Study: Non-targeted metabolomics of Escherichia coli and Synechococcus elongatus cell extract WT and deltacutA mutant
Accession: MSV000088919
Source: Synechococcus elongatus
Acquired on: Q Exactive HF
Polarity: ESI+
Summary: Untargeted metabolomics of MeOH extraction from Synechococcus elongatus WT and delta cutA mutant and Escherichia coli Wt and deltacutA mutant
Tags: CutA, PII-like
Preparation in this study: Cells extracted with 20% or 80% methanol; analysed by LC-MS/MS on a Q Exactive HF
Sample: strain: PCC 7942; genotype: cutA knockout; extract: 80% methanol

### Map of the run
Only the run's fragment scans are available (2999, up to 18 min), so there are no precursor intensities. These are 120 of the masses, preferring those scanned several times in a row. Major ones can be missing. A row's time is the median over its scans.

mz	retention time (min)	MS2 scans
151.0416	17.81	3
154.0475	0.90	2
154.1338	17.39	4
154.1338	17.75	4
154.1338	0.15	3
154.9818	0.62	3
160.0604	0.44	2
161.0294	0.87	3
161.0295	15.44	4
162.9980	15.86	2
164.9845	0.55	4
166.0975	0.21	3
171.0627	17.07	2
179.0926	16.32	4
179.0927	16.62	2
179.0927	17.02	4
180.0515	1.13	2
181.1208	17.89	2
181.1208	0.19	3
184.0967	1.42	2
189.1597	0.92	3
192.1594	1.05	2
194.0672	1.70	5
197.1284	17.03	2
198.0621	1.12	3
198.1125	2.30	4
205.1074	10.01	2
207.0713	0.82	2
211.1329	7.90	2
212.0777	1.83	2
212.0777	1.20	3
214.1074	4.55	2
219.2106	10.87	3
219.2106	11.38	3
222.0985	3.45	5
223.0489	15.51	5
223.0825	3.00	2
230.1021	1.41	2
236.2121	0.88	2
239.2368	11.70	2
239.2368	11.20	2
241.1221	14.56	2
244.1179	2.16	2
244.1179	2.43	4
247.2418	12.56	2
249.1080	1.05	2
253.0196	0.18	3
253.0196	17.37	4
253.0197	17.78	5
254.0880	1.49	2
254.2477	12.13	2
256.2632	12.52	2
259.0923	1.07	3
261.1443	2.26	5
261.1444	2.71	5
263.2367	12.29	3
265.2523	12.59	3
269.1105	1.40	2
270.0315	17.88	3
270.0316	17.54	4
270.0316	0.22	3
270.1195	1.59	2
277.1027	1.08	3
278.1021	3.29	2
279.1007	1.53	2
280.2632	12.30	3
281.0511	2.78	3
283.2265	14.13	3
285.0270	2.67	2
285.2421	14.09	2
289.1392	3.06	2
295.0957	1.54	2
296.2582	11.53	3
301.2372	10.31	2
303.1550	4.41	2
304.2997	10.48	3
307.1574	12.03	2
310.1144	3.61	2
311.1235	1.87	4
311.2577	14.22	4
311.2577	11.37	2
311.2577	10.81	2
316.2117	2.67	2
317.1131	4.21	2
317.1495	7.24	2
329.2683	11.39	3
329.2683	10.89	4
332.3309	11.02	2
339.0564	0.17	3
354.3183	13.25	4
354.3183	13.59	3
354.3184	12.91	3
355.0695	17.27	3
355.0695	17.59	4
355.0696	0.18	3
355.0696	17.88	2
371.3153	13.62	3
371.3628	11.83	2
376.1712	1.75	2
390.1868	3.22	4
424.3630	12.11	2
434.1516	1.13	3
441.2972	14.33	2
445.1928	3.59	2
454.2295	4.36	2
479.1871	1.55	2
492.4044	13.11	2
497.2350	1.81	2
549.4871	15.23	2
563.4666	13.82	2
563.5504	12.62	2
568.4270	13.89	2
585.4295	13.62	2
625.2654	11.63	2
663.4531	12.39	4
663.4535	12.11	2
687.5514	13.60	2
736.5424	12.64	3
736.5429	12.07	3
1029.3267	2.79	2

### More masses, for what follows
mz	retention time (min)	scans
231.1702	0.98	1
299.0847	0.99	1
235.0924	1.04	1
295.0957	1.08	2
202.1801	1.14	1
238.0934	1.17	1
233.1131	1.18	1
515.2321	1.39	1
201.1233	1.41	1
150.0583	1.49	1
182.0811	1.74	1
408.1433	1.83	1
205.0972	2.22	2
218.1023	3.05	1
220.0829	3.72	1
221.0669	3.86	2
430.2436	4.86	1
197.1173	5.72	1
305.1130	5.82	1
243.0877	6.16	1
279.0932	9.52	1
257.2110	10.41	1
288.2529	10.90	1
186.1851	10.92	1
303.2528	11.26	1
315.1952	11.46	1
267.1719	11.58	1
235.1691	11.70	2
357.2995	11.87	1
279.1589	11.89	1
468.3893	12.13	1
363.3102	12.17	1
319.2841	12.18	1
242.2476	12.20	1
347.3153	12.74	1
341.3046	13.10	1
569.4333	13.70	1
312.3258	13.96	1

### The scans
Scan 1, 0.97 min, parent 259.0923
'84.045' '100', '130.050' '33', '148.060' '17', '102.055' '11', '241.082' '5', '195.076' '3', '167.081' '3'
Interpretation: Tentatively Glu-glu, NC(CCC(=O)O)C(=O)NC(CCC(=O)O)C(=O)O or a related isomer (C10H16N2O7, [M+H-H2O]+). Confidence 0.54.
Fragment ions:
- 241.082: C10H13N2O5+ (H2O lost)
- 148.060: C5H10NO4+
- 130.050: C5H8NO3+
- 102.055: C4H8NO2+
- 84.045: C4H6NO+

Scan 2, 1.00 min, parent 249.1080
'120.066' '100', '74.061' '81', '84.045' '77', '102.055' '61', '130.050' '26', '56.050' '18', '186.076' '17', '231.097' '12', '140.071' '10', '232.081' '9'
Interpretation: [M+H]+ of C9H16N2O6, probably gamma-glutamylthreonine, CC(O)C(NC(=O)CCC(N)C(=O)O)C(=O)O. Confidence 0.77.
Structure candidates for C9H16N2O6 [M+H]+, most likely first:
- 77% gamma-glutamylthreonine, CC(O)C(NC(=O)CCC(N)C(=O)O)C(=O)O
- 23% not listed
Fragment ions:
- 232.081: C9H14NO6+ (NH3 lost)
- 231.097: C9H15N2O5+ (H2O lost)
- 186.076: C8H12NO4+ (CH5NO2 lost)
- 140.071: C7H10NO2+
- 130.050: C5H8NO3+ (piece *C(=O)CCC(N)C(=O)O)
- 120.066: C4H10NO3+ (piece *NC(C(=O)O)C(C)O)
- 102.055: C4H8NO2+ (piece *CCC(N)C(=O)O)
- 84.045: C4H6NO+
- 74.061: C3H8NO+
- 56.050: C3H6N+

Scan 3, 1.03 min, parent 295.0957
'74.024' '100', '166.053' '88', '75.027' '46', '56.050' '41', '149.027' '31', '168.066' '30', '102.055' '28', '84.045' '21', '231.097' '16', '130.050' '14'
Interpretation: Tentatively gamma-Glutamyl-methionine sulfoxide, C[S+]([O-])CCC(NC(=O)CCC(N)C(=O)O)C(=O)O (C10H18N2O6S, [M+H]+). Confidence 0.55.
Structure candidates for C10H18N2O6S [M+H]+, most likely first:
- 55% gamma-Glutamyl-methionine sulfoxide, C[S+]([O-])CCC(NC(=O)CCC(N)C(=O)O)C(=O)O
- 4% C[S+]([O-])CCC(NC(=O)C(N)CCC(=O)O)C(=O)O
- 41% not listed
Fragment ions:
- 231.097: C9H15N2O5+ (CH4OS lost)
- 168.066: C8H10NO3+
- 166.053: C5H12NO3S+
- 149.027: C5H9O3S+
- 130.050: C5H8NO3+
- 102.055: C4H8NO2+
- 84.045: C4H6NO+
- 74.024: C2H4NO2+
- 56.050: C3H6N+

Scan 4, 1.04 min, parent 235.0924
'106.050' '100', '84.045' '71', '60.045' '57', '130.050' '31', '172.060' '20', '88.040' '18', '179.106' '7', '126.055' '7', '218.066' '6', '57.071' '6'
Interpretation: [M+H]+ of C8H14N2O6, probably NC(CCC(=O)NC(CO)C(=O)O)C(=O)O. Confidence 0.77.
Structure candidates for C8H14N2O6 [M+H]+, most likely first:
- 77% NC(CCC(=O)NC(CO)C(=O)O)C(=O)O
- 23% not listed
Fragment ions:
- 218.066: C8H12NO6+ (NH3 lost)
- 172.060: C7H10NO4+ (CH5NO2 lost)
- 130.050: C5H8NO3+ (piece *C(=O)CCC(N)C(=O)O)
- 126.055: C6H8NO2+
- 106.050: C3H8NO3+
- 88.040: C3H6NO2+
- 84.045: C4H6NO+
- 60.045: C2H6NO+
- 57.071: C4H9+

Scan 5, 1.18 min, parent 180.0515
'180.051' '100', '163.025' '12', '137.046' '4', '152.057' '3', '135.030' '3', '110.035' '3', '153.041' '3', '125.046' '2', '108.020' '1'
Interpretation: [M+H]+ of Xanthopterin (C6H5N5O2); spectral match. N=c1nc(O)c2[nH]c(=O)cnc2[nH]1.
Fragment ions:
- 180.051: C6H6N5O2+ precursor
- 153.041: C5H5N4O2+ (HCN lost)
- 152.057: C5H6N5O+ (CO lost)
- 135.030: C5H3N4O+ (CH3NO lost)
- 125.046: C4H5N4O+ (C2HNO lost)
- 110.035: C4H4N3O+ (C2H2N2O lost)
- 108.020: C4H2N3O+ (C2H4N2O lost)

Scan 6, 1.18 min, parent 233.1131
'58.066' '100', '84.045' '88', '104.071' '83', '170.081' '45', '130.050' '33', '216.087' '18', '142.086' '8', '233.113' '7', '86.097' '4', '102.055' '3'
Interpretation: [M+H]+ of C9H16N2O5, probably gamma-Glutamyl-2-aminobutyric acid, CCC(NC(=O)CCC(N)C(=O)O)C(=O)O. Confidence 0.83.
Structure candidates for C9H16N2O5 [M+H]+, most likely first:
- 83% gamma-Glutamyl-2-aminobutyric acid, CCC(NC(=O)CCC(N)C(=O)O)C(=O)O
- 17% not listed
Fragment ions:
- 233.113: C9H17N2O5+ precursor
- 216.087: C9H14NO5+ (NH3 lost)
- 170.081: C8H12NO3+ (CH5NO2 lost)
- 142.086: C7H12NO2+ (C2H5NO3 lost)
- 130.050: C5H8NO3+
- 104.071: C4H10NO2+
- 86.097: C5H12N+
- 84.045: C4H6NO+
- 58.066: C3H8N+

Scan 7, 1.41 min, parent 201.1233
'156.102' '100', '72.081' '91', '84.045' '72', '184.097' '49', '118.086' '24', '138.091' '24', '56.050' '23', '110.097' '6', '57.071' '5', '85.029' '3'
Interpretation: Tentatively 2-(4-aminobut-2-enoylamino)-3-methylbutanoic acid, CC(C)C(NC(=O)C=CCN)C(=O)O (C9H16N2O3, [M+H]+). Confidence 0.55.
Structure candidates for C9H16N2O3 [M+H]+, most likely first:
- 55% 2-(4-aminobut-2-enoylamino)-3-methylbutanoic acid, CC(C)C(NC(=O)C=CCN)C(=O)O
- 6% CC=C(N)C(=O)NC(C(=O)O)C(C)C (in silico)
- 39% not listed
Fragment ions:
- 184.097: C9H14NO3+ (NH3 lost)
- 156.102: C8H14NO2+ (CH3NO lost)
- 138.091: C8H12NO+ (CH5NO2 lost)
- 118.086: C5H12NO2+ (C4H5NO lost)
- 110.097: C7H12N+ (C2H5NO3 lost)
- 84.045: C4H6NO+
- 72.081: C4H10N+
- 57.071: C4H9+
- 56.050: C3H6N+

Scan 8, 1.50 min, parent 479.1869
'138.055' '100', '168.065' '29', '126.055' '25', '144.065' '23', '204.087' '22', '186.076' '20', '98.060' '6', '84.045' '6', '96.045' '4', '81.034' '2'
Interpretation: [M+H-H2O]+ of C19H32N2O13; probably (NAG)(NAM)-None, CC(=O)NC1C(OC2C(CO)OC(O)C(NC(C)=O)C2OC(C)C(=O)O)OC(CO)C(O)C1O or a near isomer. Confidence 0.82.
Structure candidates, most likely first:
- 48% (NAG)(NAM)-None, CC(=O)NC1C(OC2C(CO)OC(O)C(NC(C)=O)C2OC(C)C(=O)O)OC(CO)C(O)C1O as [M+H-H2O]+
- 7% (NAG)(anNAM)-None, CC(=O)NC1C(OC2C3COC(O3)C(NC(C)=O)C2OC(C)C(=O)O)OC(CO)C(O)C1O as [M+H]+
- 7% beta-MurNAc-(1->4)-GlcpNAc, CC(=O)NC1C(O)OC(CO)C(OC2OC(CO)C(O)C(OC(C)C(=O)O)C2NC(C)=O)C1O as [M+H-H2O]+
- 3% CC(=O)NC1C(OC(=O)C(C)OC2C(O)C(CO)OC(O)C2NC(C)=O)OC(CO)C(O)C1O as [M+H-H2O]+
- 35% not listed
Fragment ions:
- 204.087: C8H14NO5+
- 186.076: C8H12NO4+
- 168.065: C8H10NO3+
- 144.065: C6H10NO3+
- 138.055: C7H8NO2+
- 126.055: C6H8NO2+
- 98.060: C5H8NO+
- 84.045: C4H6NO+

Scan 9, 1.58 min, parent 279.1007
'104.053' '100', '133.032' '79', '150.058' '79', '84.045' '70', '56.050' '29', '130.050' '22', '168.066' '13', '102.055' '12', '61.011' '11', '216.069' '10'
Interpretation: Putatively gamma-Glutamylmethionine (C10H18N2O5S, [M+H]+): CSCCC(N=C(O)CCC(N)C(=O)O)C(=O)O.
Fragment ions:
- 216.069: C9H14NO3S+ (CH5NO2 lost)
- 168.066: C8H10NO3+
- 150.058: C5H12NO2S+
- 133.032: C5H9O2S+ (piece *C(CCSC)C(=O)O)
- 130.050: C5H8NO3+
- 104.053: C4H10NS+
- 102.055: C4H8NO2+ (piece *CCC(N)C(=O)O)
- 84.045: C4H6NO+
- 61.011: C2H5S+
- 56.050: C3H6N+

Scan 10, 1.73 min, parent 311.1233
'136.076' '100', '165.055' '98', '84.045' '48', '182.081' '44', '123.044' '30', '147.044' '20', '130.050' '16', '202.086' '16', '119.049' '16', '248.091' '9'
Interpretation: [M+H]+, C14H18N2O6, NC(CCC(=O)NC(Cc1ccc(O)cc1)C(=O)O)C(=O)O, Glutamyltyrosine [level 2].
Fragment ions:
- 248.091: C13H14NO4+ (CH5NO2 lost)
- 202.086: C12H12NO2+
- 182.081: C9H12NO3+ (piece *NC(Cc1ccc(O)cc1)C(=O)O)
- 165.055: C9H9O3+ (piece *C(Cc1ccc(O)cc1)C(=O)O)
- 147.044: C9H7O2+
- 136.076: C8H10NO+ tyrosine immonium
- 130.050: C5H8NO3+ (piece *C(=O)CCC(N)C(=O)O)
- 123.044: C7H7O2+
- 119.049: C8H7O+
- 84.045: C4H6NO+

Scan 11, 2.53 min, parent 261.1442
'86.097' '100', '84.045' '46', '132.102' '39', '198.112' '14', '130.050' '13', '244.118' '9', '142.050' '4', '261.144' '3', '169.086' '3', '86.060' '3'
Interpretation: Neutral formula C11H20N2O5 ([M+H]+); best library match gamma-Glutamylleucine, SMILES OC(=O)C(N)CCC(O)=NC(CC(C)C)C(=O)O. Isomers are not excluded.
Fragment ions:
- 261.144: C11H21N2O5+ precursor
- 244.118: C11H18NO5+ (NH3 lost)
- 198.112: C10H16NO3+ (CH5NO2 lost)
- 169.086: C9H13O3+ (C2H8N2O2 lost)
- 142.050: C6H8NO3+
- 132.102: C6H14NO2+
- 130.050: C5H8NO3+
- 86.097: C5H12N+
- 86.060: C4H8NO+
- 84.045: C4H6NO+

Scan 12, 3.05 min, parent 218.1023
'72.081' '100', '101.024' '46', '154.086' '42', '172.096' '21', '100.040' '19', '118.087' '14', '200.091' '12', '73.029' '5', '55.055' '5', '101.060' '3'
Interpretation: [M+H]+ of C9H15NO5, probably 2-(3-carboxypropanoylamino)-3-methylbutanoic acid, CC(C)C(NC(=O)CCC(=O)O)C(=O)O. Confidence 0.73. Class: Carboxylic acids and derivatives.
Structure candidates for C9H15NO5 [M+H]+, most likely first:
- 73% 2-(3-carboxypropanoylamino)-3-methylbutanoic acid, CC(C)C(NC(=O)CCC(=O)O)C(=O)O
- 27% not listed
Fragment ions:
- 172.096: C8H14NO3+ (CH2O2 lost)
- 154.086: C8H12NO2+ (CH2O2 + H2O lost)
- 118.087: C5H12NO2+ (piece *NC(C(=O)O)C(C)C)
- 101.024: C4H5O3+ (piece *C(=O)CCC(=O)O)
- 100.040: C4H6NO2+
- 73.029: C3H5O2+
- 72.081: C4H10N+ valine immonium
- 55.055: C4H7+

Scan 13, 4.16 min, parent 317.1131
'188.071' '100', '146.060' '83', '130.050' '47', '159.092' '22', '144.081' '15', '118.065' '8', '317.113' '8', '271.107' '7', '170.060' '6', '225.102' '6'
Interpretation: Tentatively O=C(O)CCC(NC(Cc1c[nH]c2ccccc12)C(=O)O)C(=O)O (C16H18N2O6, [M+H-H2O]+). Confidence 0.54. Class: Carboxylic acids and derivatives.
Structure candidates for C16H18N2O6 [M+H-H2O]+, most likely first:
- 54% O=C(O)CCC(NC(Cc1c[nH]c2ccccc12)C(=O)O)C(=O)O
- 9% O=C(CCC(O)C(=O)O)NC(Cc1c[nH]c2ccccc12)C(=O)O
- 37% not listed
Fragment ions:
- 317.113: C16H17N2O5+ precursor
- 225.102: C14H13N2O+ (C2H4O4 lost)
- 188.071: C11H10NO2+
- 170.060: C11H8NO+
- 159.092: C10H11N2+
- 146.060: C9H8NO+
- 144.081: C10H10N+
- 130.050: C5H8NO3+
- 118.065: C8H8N+

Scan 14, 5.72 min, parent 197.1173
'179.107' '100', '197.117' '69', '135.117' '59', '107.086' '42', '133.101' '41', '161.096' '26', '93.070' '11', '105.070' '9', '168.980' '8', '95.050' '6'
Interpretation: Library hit: Loliolide; C11H16O3; [M+H]+; CC1(C)CC(O)CC2(C)OC(=O)C=C12.
Fragment ions:
- 197.117: C11H17O3+ precursor
- 179.107: C11H15O2+ (H2O lost)
- 161.096: C11H13O+ (2 H2O lost)
- 135.117: C10H15+ (CH2O3 lost)
- 133.101: C10H13+ (CH2O2 + H2O lost)
- 107.086: C8H11+ (C3H6O3 lost)
- 105.070: C8H9+ (C3H8O3 lost)
- 95.050: C6H7O+
- 93.070: C7H9+

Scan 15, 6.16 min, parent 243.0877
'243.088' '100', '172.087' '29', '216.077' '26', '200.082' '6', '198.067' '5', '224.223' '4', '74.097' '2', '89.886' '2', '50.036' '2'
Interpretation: Best structure, with high confidence: lumichrome, Cc1cc2nc3[nH]c(=O)[nH]c(=O)c3nc2cc1C (C12H10N4O2, [M+H]+). Confidence 0.93. Class: Pteridines and derivatives.
Structure candidates for C12H10N4O2 [M+H]+, most likely first:
- 93% lumichrome, Cc1cc2nc3[nH]c(=O)[nH]c(=O)c3nc2cc1C
- 7% not listed
Fragment ions:
- 243.088: C12H11N4O2+ precursor
- 216.077: C11H10N3O2+ (HCN lost)
- 200.082: C11H10N3O+ (HNCO lost)
- 198.067: C11H8N3O+ (CH3NO lost)
- 172.087: C10H10N3+ (C2HNO2 lost)

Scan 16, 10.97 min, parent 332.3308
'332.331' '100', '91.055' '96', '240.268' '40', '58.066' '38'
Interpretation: [M]+ of C23H42N: Benzyl-dimethyl-tetradecylammonium, CCCCCCCCCCCCCC[N+](C)(C)Cc1ccccc1, or an isomer much like it. Confidence 0.97. Class: Benzene and substituted derivatives.
Fragment ions:
- 332.331: C23H42N+ precursor
- 240.268: C16H34N+ (C7H8 lost)
- 91.055: C7H7+
- 58.066: C3H8N+

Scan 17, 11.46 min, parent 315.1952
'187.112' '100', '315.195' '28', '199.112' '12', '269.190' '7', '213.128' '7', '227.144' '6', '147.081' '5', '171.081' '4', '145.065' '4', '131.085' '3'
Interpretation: [M+H]+ of 1,4a-dimethyl-9-oxo-7-propan-2-yl-3,4,10,10a-tetrahydro-2H-phenanthrene-1-carboxylic acid (C20H26O3); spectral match. CC(C)c1ccc2c(c1)C(=O)CC1C(C)(C(=O)O)CCCC21C.
Fragment ions:
- 315.195: C20H27O3+ precursor
- 269.190: C19H25O+ (CH2O2 lost)
- 227.144: C16H19O+ (C4H8O2 lost)
- 213.128: C15H17O+
- 199.112: C14H15O+
- 187.112: C13H15O+
- 171.081: C12H11O+
- 147.081: C10H11O+
- 145.065: C10H9O+
- 131.085: C10H11+

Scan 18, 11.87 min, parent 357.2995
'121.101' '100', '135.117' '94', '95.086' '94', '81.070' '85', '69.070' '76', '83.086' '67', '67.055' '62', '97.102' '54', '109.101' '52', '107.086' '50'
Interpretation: Lipid MG 18:1 (C21H40O4, [M+H]+); chains and positions are not fixed. Confidence 0.98.
Fragment ions:
- 135.117: C10H15+
- 121.101: C9H13+
- 109.101: C8H13+
- 107.086: C8H11+
- 97.102: C7H13+
- 95.086: C7H11+
- 83.086: C6H11+
- 81.070: C6H9+
- 69.070: C5H9+
- 67.055: C5H7+

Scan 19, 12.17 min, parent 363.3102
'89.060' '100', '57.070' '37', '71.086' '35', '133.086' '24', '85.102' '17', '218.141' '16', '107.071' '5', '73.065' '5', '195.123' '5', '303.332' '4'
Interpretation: [M+H]+ of C20H42O5; probably 3,6,9,12-Tetraoxatetracosan-1-ol, CCCCCCCCCCCCOCCOCCOCCOCCO or a near isomer. Confidence 0.89.
Fragment ions:
- 195.123: C8H19O5+
- 107.071: C4H11O3+
- 85.102: C6H13+
- 73.065: C4H9O+
- 71.086: C5H11+
- 57.070: C4H9+

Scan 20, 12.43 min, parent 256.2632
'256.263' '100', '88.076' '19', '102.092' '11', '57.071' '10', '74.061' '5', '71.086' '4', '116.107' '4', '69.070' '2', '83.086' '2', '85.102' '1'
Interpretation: [M+H]+, C16H33NO, CCCCCCCCCCCCCCCC(N)=O, Palmitamide [level 2] Shorthand FA 16:0 amide. Chain isomers are possible.
Fragment ions:
- 256.263: C16H34NO+ precursor
- 116.107: C6H14NO+
- 102.092: C5H12NO+
- 88.076: C4H10NO+
- 85.102: C6H13+
- 83.086: C6H11+
- 74.061: C3H8NO+
- 71.086: C5H11+
- 69.070: C5H9+
- 57.071: C4H9+

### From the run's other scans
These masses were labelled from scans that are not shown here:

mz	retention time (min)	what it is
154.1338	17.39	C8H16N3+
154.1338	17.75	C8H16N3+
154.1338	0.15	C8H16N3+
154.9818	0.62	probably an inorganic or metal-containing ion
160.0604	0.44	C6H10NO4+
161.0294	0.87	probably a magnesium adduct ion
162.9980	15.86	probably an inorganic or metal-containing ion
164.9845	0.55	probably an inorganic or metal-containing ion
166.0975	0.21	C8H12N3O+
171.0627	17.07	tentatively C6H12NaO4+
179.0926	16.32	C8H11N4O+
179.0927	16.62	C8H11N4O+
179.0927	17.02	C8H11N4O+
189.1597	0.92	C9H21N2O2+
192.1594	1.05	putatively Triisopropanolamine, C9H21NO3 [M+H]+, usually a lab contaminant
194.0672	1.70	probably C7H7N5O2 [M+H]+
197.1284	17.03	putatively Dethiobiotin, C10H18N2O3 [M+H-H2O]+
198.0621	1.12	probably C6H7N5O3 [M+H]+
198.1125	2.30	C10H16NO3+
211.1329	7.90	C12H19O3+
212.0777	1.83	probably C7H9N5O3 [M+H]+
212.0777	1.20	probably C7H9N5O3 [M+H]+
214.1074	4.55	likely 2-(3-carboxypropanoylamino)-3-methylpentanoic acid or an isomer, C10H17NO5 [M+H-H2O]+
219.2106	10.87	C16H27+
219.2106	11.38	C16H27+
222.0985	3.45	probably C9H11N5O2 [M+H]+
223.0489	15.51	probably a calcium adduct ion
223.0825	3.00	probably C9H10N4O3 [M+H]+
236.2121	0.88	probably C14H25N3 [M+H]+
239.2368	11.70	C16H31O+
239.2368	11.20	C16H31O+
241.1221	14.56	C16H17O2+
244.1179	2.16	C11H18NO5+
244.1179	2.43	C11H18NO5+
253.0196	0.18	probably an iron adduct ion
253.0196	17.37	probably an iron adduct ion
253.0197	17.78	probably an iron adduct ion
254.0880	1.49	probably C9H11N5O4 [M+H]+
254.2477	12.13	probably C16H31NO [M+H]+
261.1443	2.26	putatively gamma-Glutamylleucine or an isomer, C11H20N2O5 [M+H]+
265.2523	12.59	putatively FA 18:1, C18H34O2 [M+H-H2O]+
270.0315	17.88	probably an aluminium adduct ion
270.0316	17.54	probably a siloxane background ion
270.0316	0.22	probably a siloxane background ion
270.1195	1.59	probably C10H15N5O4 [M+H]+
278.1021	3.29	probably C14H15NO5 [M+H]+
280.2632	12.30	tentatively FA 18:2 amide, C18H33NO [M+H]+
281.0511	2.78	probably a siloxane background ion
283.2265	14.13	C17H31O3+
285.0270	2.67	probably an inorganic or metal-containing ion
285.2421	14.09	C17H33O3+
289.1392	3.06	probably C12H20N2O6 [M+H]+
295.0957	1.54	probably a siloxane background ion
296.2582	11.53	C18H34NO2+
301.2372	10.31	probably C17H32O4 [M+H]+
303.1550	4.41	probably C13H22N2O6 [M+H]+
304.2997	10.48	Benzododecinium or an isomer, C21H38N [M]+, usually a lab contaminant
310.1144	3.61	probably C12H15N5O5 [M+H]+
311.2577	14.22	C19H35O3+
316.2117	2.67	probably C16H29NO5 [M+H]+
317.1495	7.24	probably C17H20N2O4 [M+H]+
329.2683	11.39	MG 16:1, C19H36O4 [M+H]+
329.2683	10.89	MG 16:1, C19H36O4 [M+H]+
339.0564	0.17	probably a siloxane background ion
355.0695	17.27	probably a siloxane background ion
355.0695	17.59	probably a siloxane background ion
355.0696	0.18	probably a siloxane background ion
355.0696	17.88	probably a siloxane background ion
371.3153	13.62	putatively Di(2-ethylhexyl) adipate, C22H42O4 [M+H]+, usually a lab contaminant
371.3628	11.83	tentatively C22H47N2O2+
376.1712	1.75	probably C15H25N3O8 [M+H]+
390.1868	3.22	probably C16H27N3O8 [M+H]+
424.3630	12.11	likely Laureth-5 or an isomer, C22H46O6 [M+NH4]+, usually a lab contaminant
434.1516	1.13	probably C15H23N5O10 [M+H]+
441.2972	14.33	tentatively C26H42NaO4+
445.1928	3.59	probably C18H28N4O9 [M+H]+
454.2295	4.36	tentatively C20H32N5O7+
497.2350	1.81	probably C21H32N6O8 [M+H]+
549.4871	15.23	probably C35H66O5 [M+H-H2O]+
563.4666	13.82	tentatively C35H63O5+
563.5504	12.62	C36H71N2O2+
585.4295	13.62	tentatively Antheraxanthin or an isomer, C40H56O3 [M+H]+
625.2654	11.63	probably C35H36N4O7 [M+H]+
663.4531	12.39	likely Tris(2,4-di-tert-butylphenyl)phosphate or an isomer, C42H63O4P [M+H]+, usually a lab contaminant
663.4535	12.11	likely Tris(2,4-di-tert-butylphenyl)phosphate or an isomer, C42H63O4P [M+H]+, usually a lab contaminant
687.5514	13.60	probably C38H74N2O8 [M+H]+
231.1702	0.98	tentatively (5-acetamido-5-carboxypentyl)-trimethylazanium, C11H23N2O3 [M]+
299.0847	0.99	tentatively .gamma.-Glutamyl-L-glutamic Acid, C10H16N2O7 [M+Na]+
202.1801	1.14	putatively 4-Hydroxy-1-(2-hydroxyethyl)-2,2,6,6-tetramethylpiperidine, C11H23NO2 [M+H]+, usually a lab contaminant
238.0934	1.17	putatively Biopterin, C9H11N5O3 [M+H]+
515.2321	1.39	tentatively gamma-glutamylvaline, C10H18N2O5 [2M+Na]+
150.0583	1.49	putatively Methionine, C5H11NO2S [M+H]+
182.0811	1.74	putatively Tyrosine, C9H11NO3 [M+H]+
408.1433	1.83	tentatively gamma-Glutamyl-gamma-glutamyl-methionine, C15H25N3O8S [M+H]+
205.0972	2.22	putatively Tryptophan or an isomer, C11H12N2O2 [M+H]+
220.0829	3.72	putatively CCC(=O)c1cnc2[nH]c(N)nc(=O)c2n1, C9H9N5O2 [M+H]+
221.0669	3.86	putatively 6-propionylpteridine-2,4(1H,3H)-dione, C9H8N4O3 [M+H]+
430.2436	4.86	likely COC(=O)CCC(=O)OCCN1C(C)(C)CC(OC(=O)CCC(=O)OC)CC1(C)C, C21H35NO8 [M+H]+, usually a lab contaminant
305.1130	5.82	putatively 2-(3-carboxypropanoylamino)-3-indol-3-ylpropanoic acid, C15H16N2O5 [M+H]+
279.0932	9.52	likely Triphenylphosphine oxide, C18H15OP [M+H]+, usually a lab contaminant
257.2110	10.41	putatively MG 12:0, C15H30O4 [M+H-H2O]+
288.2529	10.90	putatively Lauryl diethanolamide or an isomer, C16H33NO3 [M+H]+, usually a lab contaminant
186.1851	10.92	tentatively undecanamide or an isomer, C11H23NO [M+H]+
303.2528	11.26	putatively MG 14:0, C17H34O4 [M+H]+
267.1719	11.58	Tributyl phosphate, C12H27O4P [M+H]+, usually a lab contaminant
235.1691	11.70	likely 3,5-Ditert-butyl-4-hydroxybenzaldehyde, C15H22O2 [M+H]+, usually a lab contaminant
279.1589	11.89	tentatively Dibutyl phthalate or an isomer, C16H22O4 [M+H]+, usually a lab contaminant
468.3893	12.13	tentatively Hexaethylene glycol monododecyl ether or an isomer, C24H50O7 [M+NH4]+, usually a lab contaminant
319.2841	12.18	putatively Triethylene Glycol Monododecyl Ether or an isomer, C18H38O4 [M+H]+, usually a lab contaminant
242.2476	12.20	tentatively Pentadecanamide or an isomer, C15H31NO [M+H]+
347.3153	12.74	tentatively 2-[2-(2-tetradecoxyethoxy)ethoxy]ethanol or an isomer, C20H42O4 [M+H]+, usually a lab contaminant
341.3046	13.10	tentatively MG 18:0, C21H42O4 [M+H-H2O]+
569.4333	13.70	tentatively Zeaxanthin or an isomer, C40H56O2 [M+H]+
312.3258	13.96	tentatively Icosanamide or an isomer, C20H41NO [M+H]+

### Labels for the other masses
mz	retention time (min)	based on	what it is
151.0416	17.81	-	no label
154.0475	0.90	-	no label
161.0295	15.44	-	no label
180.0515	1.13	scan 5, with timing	putatively Xanthopterin, C6H5N5O2 [M+H]+, though it may just be [M+H-H2O]+ of the molecule that gives 198.0621 (C6H7N5O3)
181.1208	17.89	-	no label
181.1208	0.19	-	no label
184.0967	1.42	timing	probably [M+H-NH3]+ of the molecule that gives 201.1233 (C9H16N2O3)
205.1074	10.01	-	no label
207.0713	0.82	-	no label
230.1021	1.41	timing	probably [M+H-NH3]+ of the molecule that gives 515.2321 (tentatively gamma-glutamylvaline)
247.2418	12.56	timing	probably [M+H-2H2O]+ of the molecule that gives 265.2523 (putatively FA 18:1)
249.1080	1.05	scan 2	likely gamma-glutamylthreonine, C9H16N2O6 [M+H]+
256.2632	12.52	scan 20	putatively Palmitamide or an isomer, C16H33NO [M+H]+, usually a lab contaminant
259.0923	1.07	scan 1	tentatively Glu-glu or an isomer, C10H16N2O7 [M+H-H2O]+
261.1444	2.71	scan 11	putatively gamma-Glutamylleucine or an isomer, C11H20N2O5 [M+H]+
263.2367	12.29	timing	probably [M+H-NH3]+ of the molecule that gives 280.2632 (tentatively FA 18:2 amide)
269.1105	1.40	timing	probably [M+Na]+ of the molecule that gives 515.2321 (tentatively gamma-glutamylvaline)
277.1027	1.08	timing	probably [M+H]+ of the molecule that gives 259.0923 (tentatively Glu-glu or an isomer)
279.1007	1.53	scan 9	putatively gamma-Glutamylmethionine, C10H18N2O5S [M+H]+
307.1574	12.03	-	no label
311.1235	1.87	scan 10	putatively Glutamyltyrosine, C14H18N2O6 [M+H]+
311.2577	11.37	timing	probably [M+H-H2O]+ of the molecule that gives 329.2683 (MG 16:1)
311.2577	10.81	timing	probably [M+H-H2O]+ of the molecule that gives 329.2683 (MG 16:1)
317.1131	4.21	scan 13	tentatively O=C(O)CCC(NC(Cc1c[nH]c2ccccc12)C(=O)O)C(=O)O, C16H18N2O6 [M+H-H2O]+
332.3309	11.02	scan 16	Benzyl-dimethyl-tetradecylammonium or an isomer, C23H42N [M]+, usually a lab contaminant
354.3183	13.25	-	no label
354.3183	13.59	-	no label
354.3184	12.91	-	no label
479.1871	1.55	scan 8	likely (NAG)(NAM)-None or an isomer, C19H32N2O13 [M+H-H2O]+
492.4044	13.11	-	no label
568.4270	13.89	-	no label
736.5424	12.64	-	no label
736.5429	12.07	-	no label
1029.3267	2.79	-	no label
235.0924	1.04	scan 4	likely NC(CCC(=O)NC(CO)C(=O)O)C(=O)O, C8H14N2O6 [M+H]+
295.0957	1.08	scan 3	tentatively gamma-Glutamyl-methionine sulfoxide, C10H18N2O6S [M+H]+
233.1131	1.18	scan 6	likely gamma-Glutamyl-2-aminobutyric acid, C9H16N2O5 [M+H]+
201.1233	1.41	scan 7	tentatively 2-(4-aminobut-2-enoylamino)-3-methylbutanoic acid, C9H16N2O3 [M+H]+
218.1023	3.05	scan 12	likely 2-(3-carboxypropanoylamino)-3-methylbutanoic acid, C9H15NO5 [M+H]+
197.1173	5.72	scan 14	putatively Loliolide, C11H16O3 [M+H]+
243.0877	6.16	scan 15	lumichrome, C12H10N4O2 [M+H]+
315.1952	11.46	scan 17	putatively 1,4a-dimethyl-9-oxo-7-propan-2-yl-3,4,10,10a-tetrahydro-2H-phenanthrene-1-carboxylic acid, C20H26O3 [M+H]+
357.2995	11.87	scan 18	MG 18:1, C21H40O4 [M+H]+
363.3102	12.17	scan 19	likely 3,6,9,12-Tetraoxatetracosan-1-ol or an isomer, C20H42O5 [M+H]+, usually a lab contaminant

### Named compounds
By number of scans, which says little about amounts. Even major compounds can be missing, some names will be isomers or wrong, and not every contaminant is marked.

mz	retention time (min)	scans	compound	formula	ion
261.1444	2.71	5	putatively gamma-Glutamylleucine or an isomer	C11H20N2O5	[M+H]+
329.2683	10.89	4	MG 16:1	C19H36O4	[M+H]+
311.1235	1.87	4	putatively Glutamyltyrosine	C14H18N2O6	[M+H]+
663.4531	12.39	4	likely Tris(2,4-di-tert-butylphenyl)phosphate or an isomer, usually a lab contaminant	C42H63O4P	[M+H]+
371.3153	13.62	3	putatively Di(2-ethylhexyl) adipate, usually a lab contaminant	C22H42O4	[M+H]+
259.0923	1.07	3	tentatively Glu-glu or an isomer	C10H16N2O7	[M+H-H2O]+
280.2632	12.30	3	tentatively FA 18:2 amide	C18H33NO	[M+H]+
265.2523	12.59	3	putatively FA 18:1	C18H34O2	[M+H-H2O]+
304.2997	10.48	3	Benzododecinium or an isomer, usually a lab contaminant	C21H38N	[M]+
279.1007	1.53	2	putatively gamma-Glutamylmethionine	C10H18N2O5S	[M+H]+
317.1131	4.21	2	tentatively O=C(O)CCC(NC(Cc1c[nH]c2ccccc12)C(=O)O)C(=O)O	C16H18N2O6	[M+H-H2O]+
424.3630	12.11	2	likely Laureth-5 or an isomer, usually a lab contaminant	C22H46O6	[M+NH4]+
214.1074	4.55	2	likely 2-(3-carboxypropanoylamino)-3-methylpentanoic acid or an isomer	C10H17NO5	[M+H-H2O]+
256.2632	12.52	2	putatively Palmitamide or an isomer, usually a lab contaminant	C16H33NO	[M+H]+
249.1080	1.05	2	likely gamma-glutamylthreonine	C9H16N2O6	[M+H]+
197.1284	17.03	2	putatively Dethiobiotin	C10H18N2O3	[M+H-H2O]+
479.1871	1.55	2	likely (NAG)(NAM)-None or an isomer	C19H32N2O13	[M+H-H2O]+
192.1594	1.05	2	putatively Triisopropanolamine, usually a lab contaminant	C9H21NO3	[M+H]+
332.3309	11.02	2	Benzyl-dimethyl-tetradecylammonium or an isomer, usually a lab contaminant	C23H42N	[M]+
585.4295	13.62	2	tentatively Antheraxanthin or an isomer	C40H56O3	[M+H]+
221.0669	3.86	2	putatively 6-propionylpteridine-2,4(1H,3H)-dione	C9H8N4O3	[M+H]+
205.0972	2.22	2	putatively Tryptophan or an isomer	C11H12N2O2	[M+H]+
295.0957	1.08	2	tentatively gamma-Glutamyl-methionine sulfoxide	C10H18N2O6S	[M+H]+
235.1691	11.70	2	likely 3,5-Ditert-butyl-4-hydroxybenzaldehyde, usually a lab contaminant	C15H22O2	[M+H]+
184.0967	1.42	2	tentatively 2-(4-aminobut-2-enoylamino)-3-methylbutanoic acid	C9H16N2O3	probably [M+H-NH3]+
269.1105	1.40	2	tentatively gamma-glutamylvaline	C10H18N2O5	probably [M+Na]+
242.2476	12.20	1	tentatively Pentadecanamide or an isomer	C15H31NO	[M+H]+
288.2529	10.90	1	putatively Lauryl diethanolamide or an isomer, usually a lab contaminant	C16H33NO3	[M+H]+
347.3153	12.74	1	tentatively 2-[2-(2-tetradecoxyethoxy)ethoxy]ethanol or an isomer, usually a lab contaminant	C20H42O4	[M+H]+
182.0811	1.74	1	putatively Tyrosine	C9H11NO3	[M+H]+
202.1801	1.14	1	putatively 4-Hydroxy-1-(2-hydroxyethyl)-2,2,6,6-tetramethylpiperidine, usually a lab contaminant	C11H23NO2	[M+H]+
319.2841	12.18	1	putatively Triethylene Glycol Monododecyl Ether or an isomer, usually a lab contaminant	C18H38O4	[M+H]+
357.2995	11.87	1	MG 18:1	C21H40O4	[M+H]+
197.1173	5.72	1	putatively Loliolide	C11H16O3	[M+H]+
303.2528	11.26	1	putatively MG 14:0	C17H34O4	[M+H]+
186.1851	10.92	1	tentatively undecanamide or an isomer	C11H23NO	[M+H]+
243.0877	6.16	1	lumichrome	C12H10N4O2	[M+H]+
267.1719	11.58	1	Tributyl phosphate, usually a lab contaminant	C12H27O4P	[M+H]+
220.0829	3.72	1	putatively CCC(=O)c1cnc2[nH]c(N)nc(=O)c2n1	C9H9N5O2	[M+H]+
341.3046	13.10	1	tentatively MG 18:0	C21H42O4	[M+H-H2O]+
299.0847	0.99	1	tentatively .gamma.-Glutamyl-L-glutamic Acid	C10H16N2O7	[M+Na]+
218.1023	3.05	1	likely 2-(3-carboxypropanoylamino)-3-methylbutanoic acid	C9H15NO5	[M+H]+
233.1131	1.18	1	likely gamma-Glutamyl-2-aminobutyric acid	C9H16N2O5	[M+H]+
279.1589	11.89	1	tentatively Dibutyl phthalate or an isomer, usually a lab contaminant	C16H22O4	[M+H]+
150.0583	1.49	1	putatively Methionine	C5H11NO2S	[M+H]+
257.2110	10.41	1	putatively MG 12:0	C15H30O4	[M+H-H2O]+
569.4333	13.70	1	tentatively Zeaxanthin or an isomer	C40H56O2	[M+H]+
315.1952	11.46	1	putatively 1,4a-dimethyl-9-oxo-7-propan-2-yl-3,4,10,10a-tetrahydro-2H-phenanthrene-1-carboxylic acid	C20H26O3	[M+H]+
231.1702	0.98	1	tentatively (5-acetamido-5-carboxypentyl)-trimethylazanium	C11H23N2O3	[M]+
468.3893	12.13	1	tentatively Hexaethylene glycol monododecyl ether or an isomer, usually a lab contaminant	C24H50O7	[M+NH4]+
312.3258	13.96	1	tentatively Icosanamide or an isomer	C20H41NO	[M+H]+
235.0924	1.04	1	likely NC(CCC(=O)NC(CO)C(=O)O)C(=O)O	C8H14N2O6	[M+H]+
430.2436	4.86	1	likely COC(=O)CCC(=O)OCCN1C(C)(C)CC(OC(=O)CCC(=O)OC)CC1(C)C, usually a lab contaminant	C21H35NO8	[M+H]+
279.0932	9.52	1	likely Triphenylphosphine oxide, usually a lab contaminant	C18H15OP	[M+H]+
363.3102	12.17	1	likely 3,6,9,12-Tetraoxatetracosan-1-ol or an isomer, usually a lab contaminant	C20H42O5	[M+H]+
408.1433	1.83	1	tentatively gamma-Glutamyl-gamma-glutamyl-methionine	C15H25N3O8S	[M+H]+
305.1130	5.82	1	putatively 2-(3-carboxypropanoylamino)-3-indol-3-ylpropanoic acid	C15H16N2O5	[M+H]+
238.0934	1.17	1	putatively Biopterin	C9H11N5O3	[M+H]+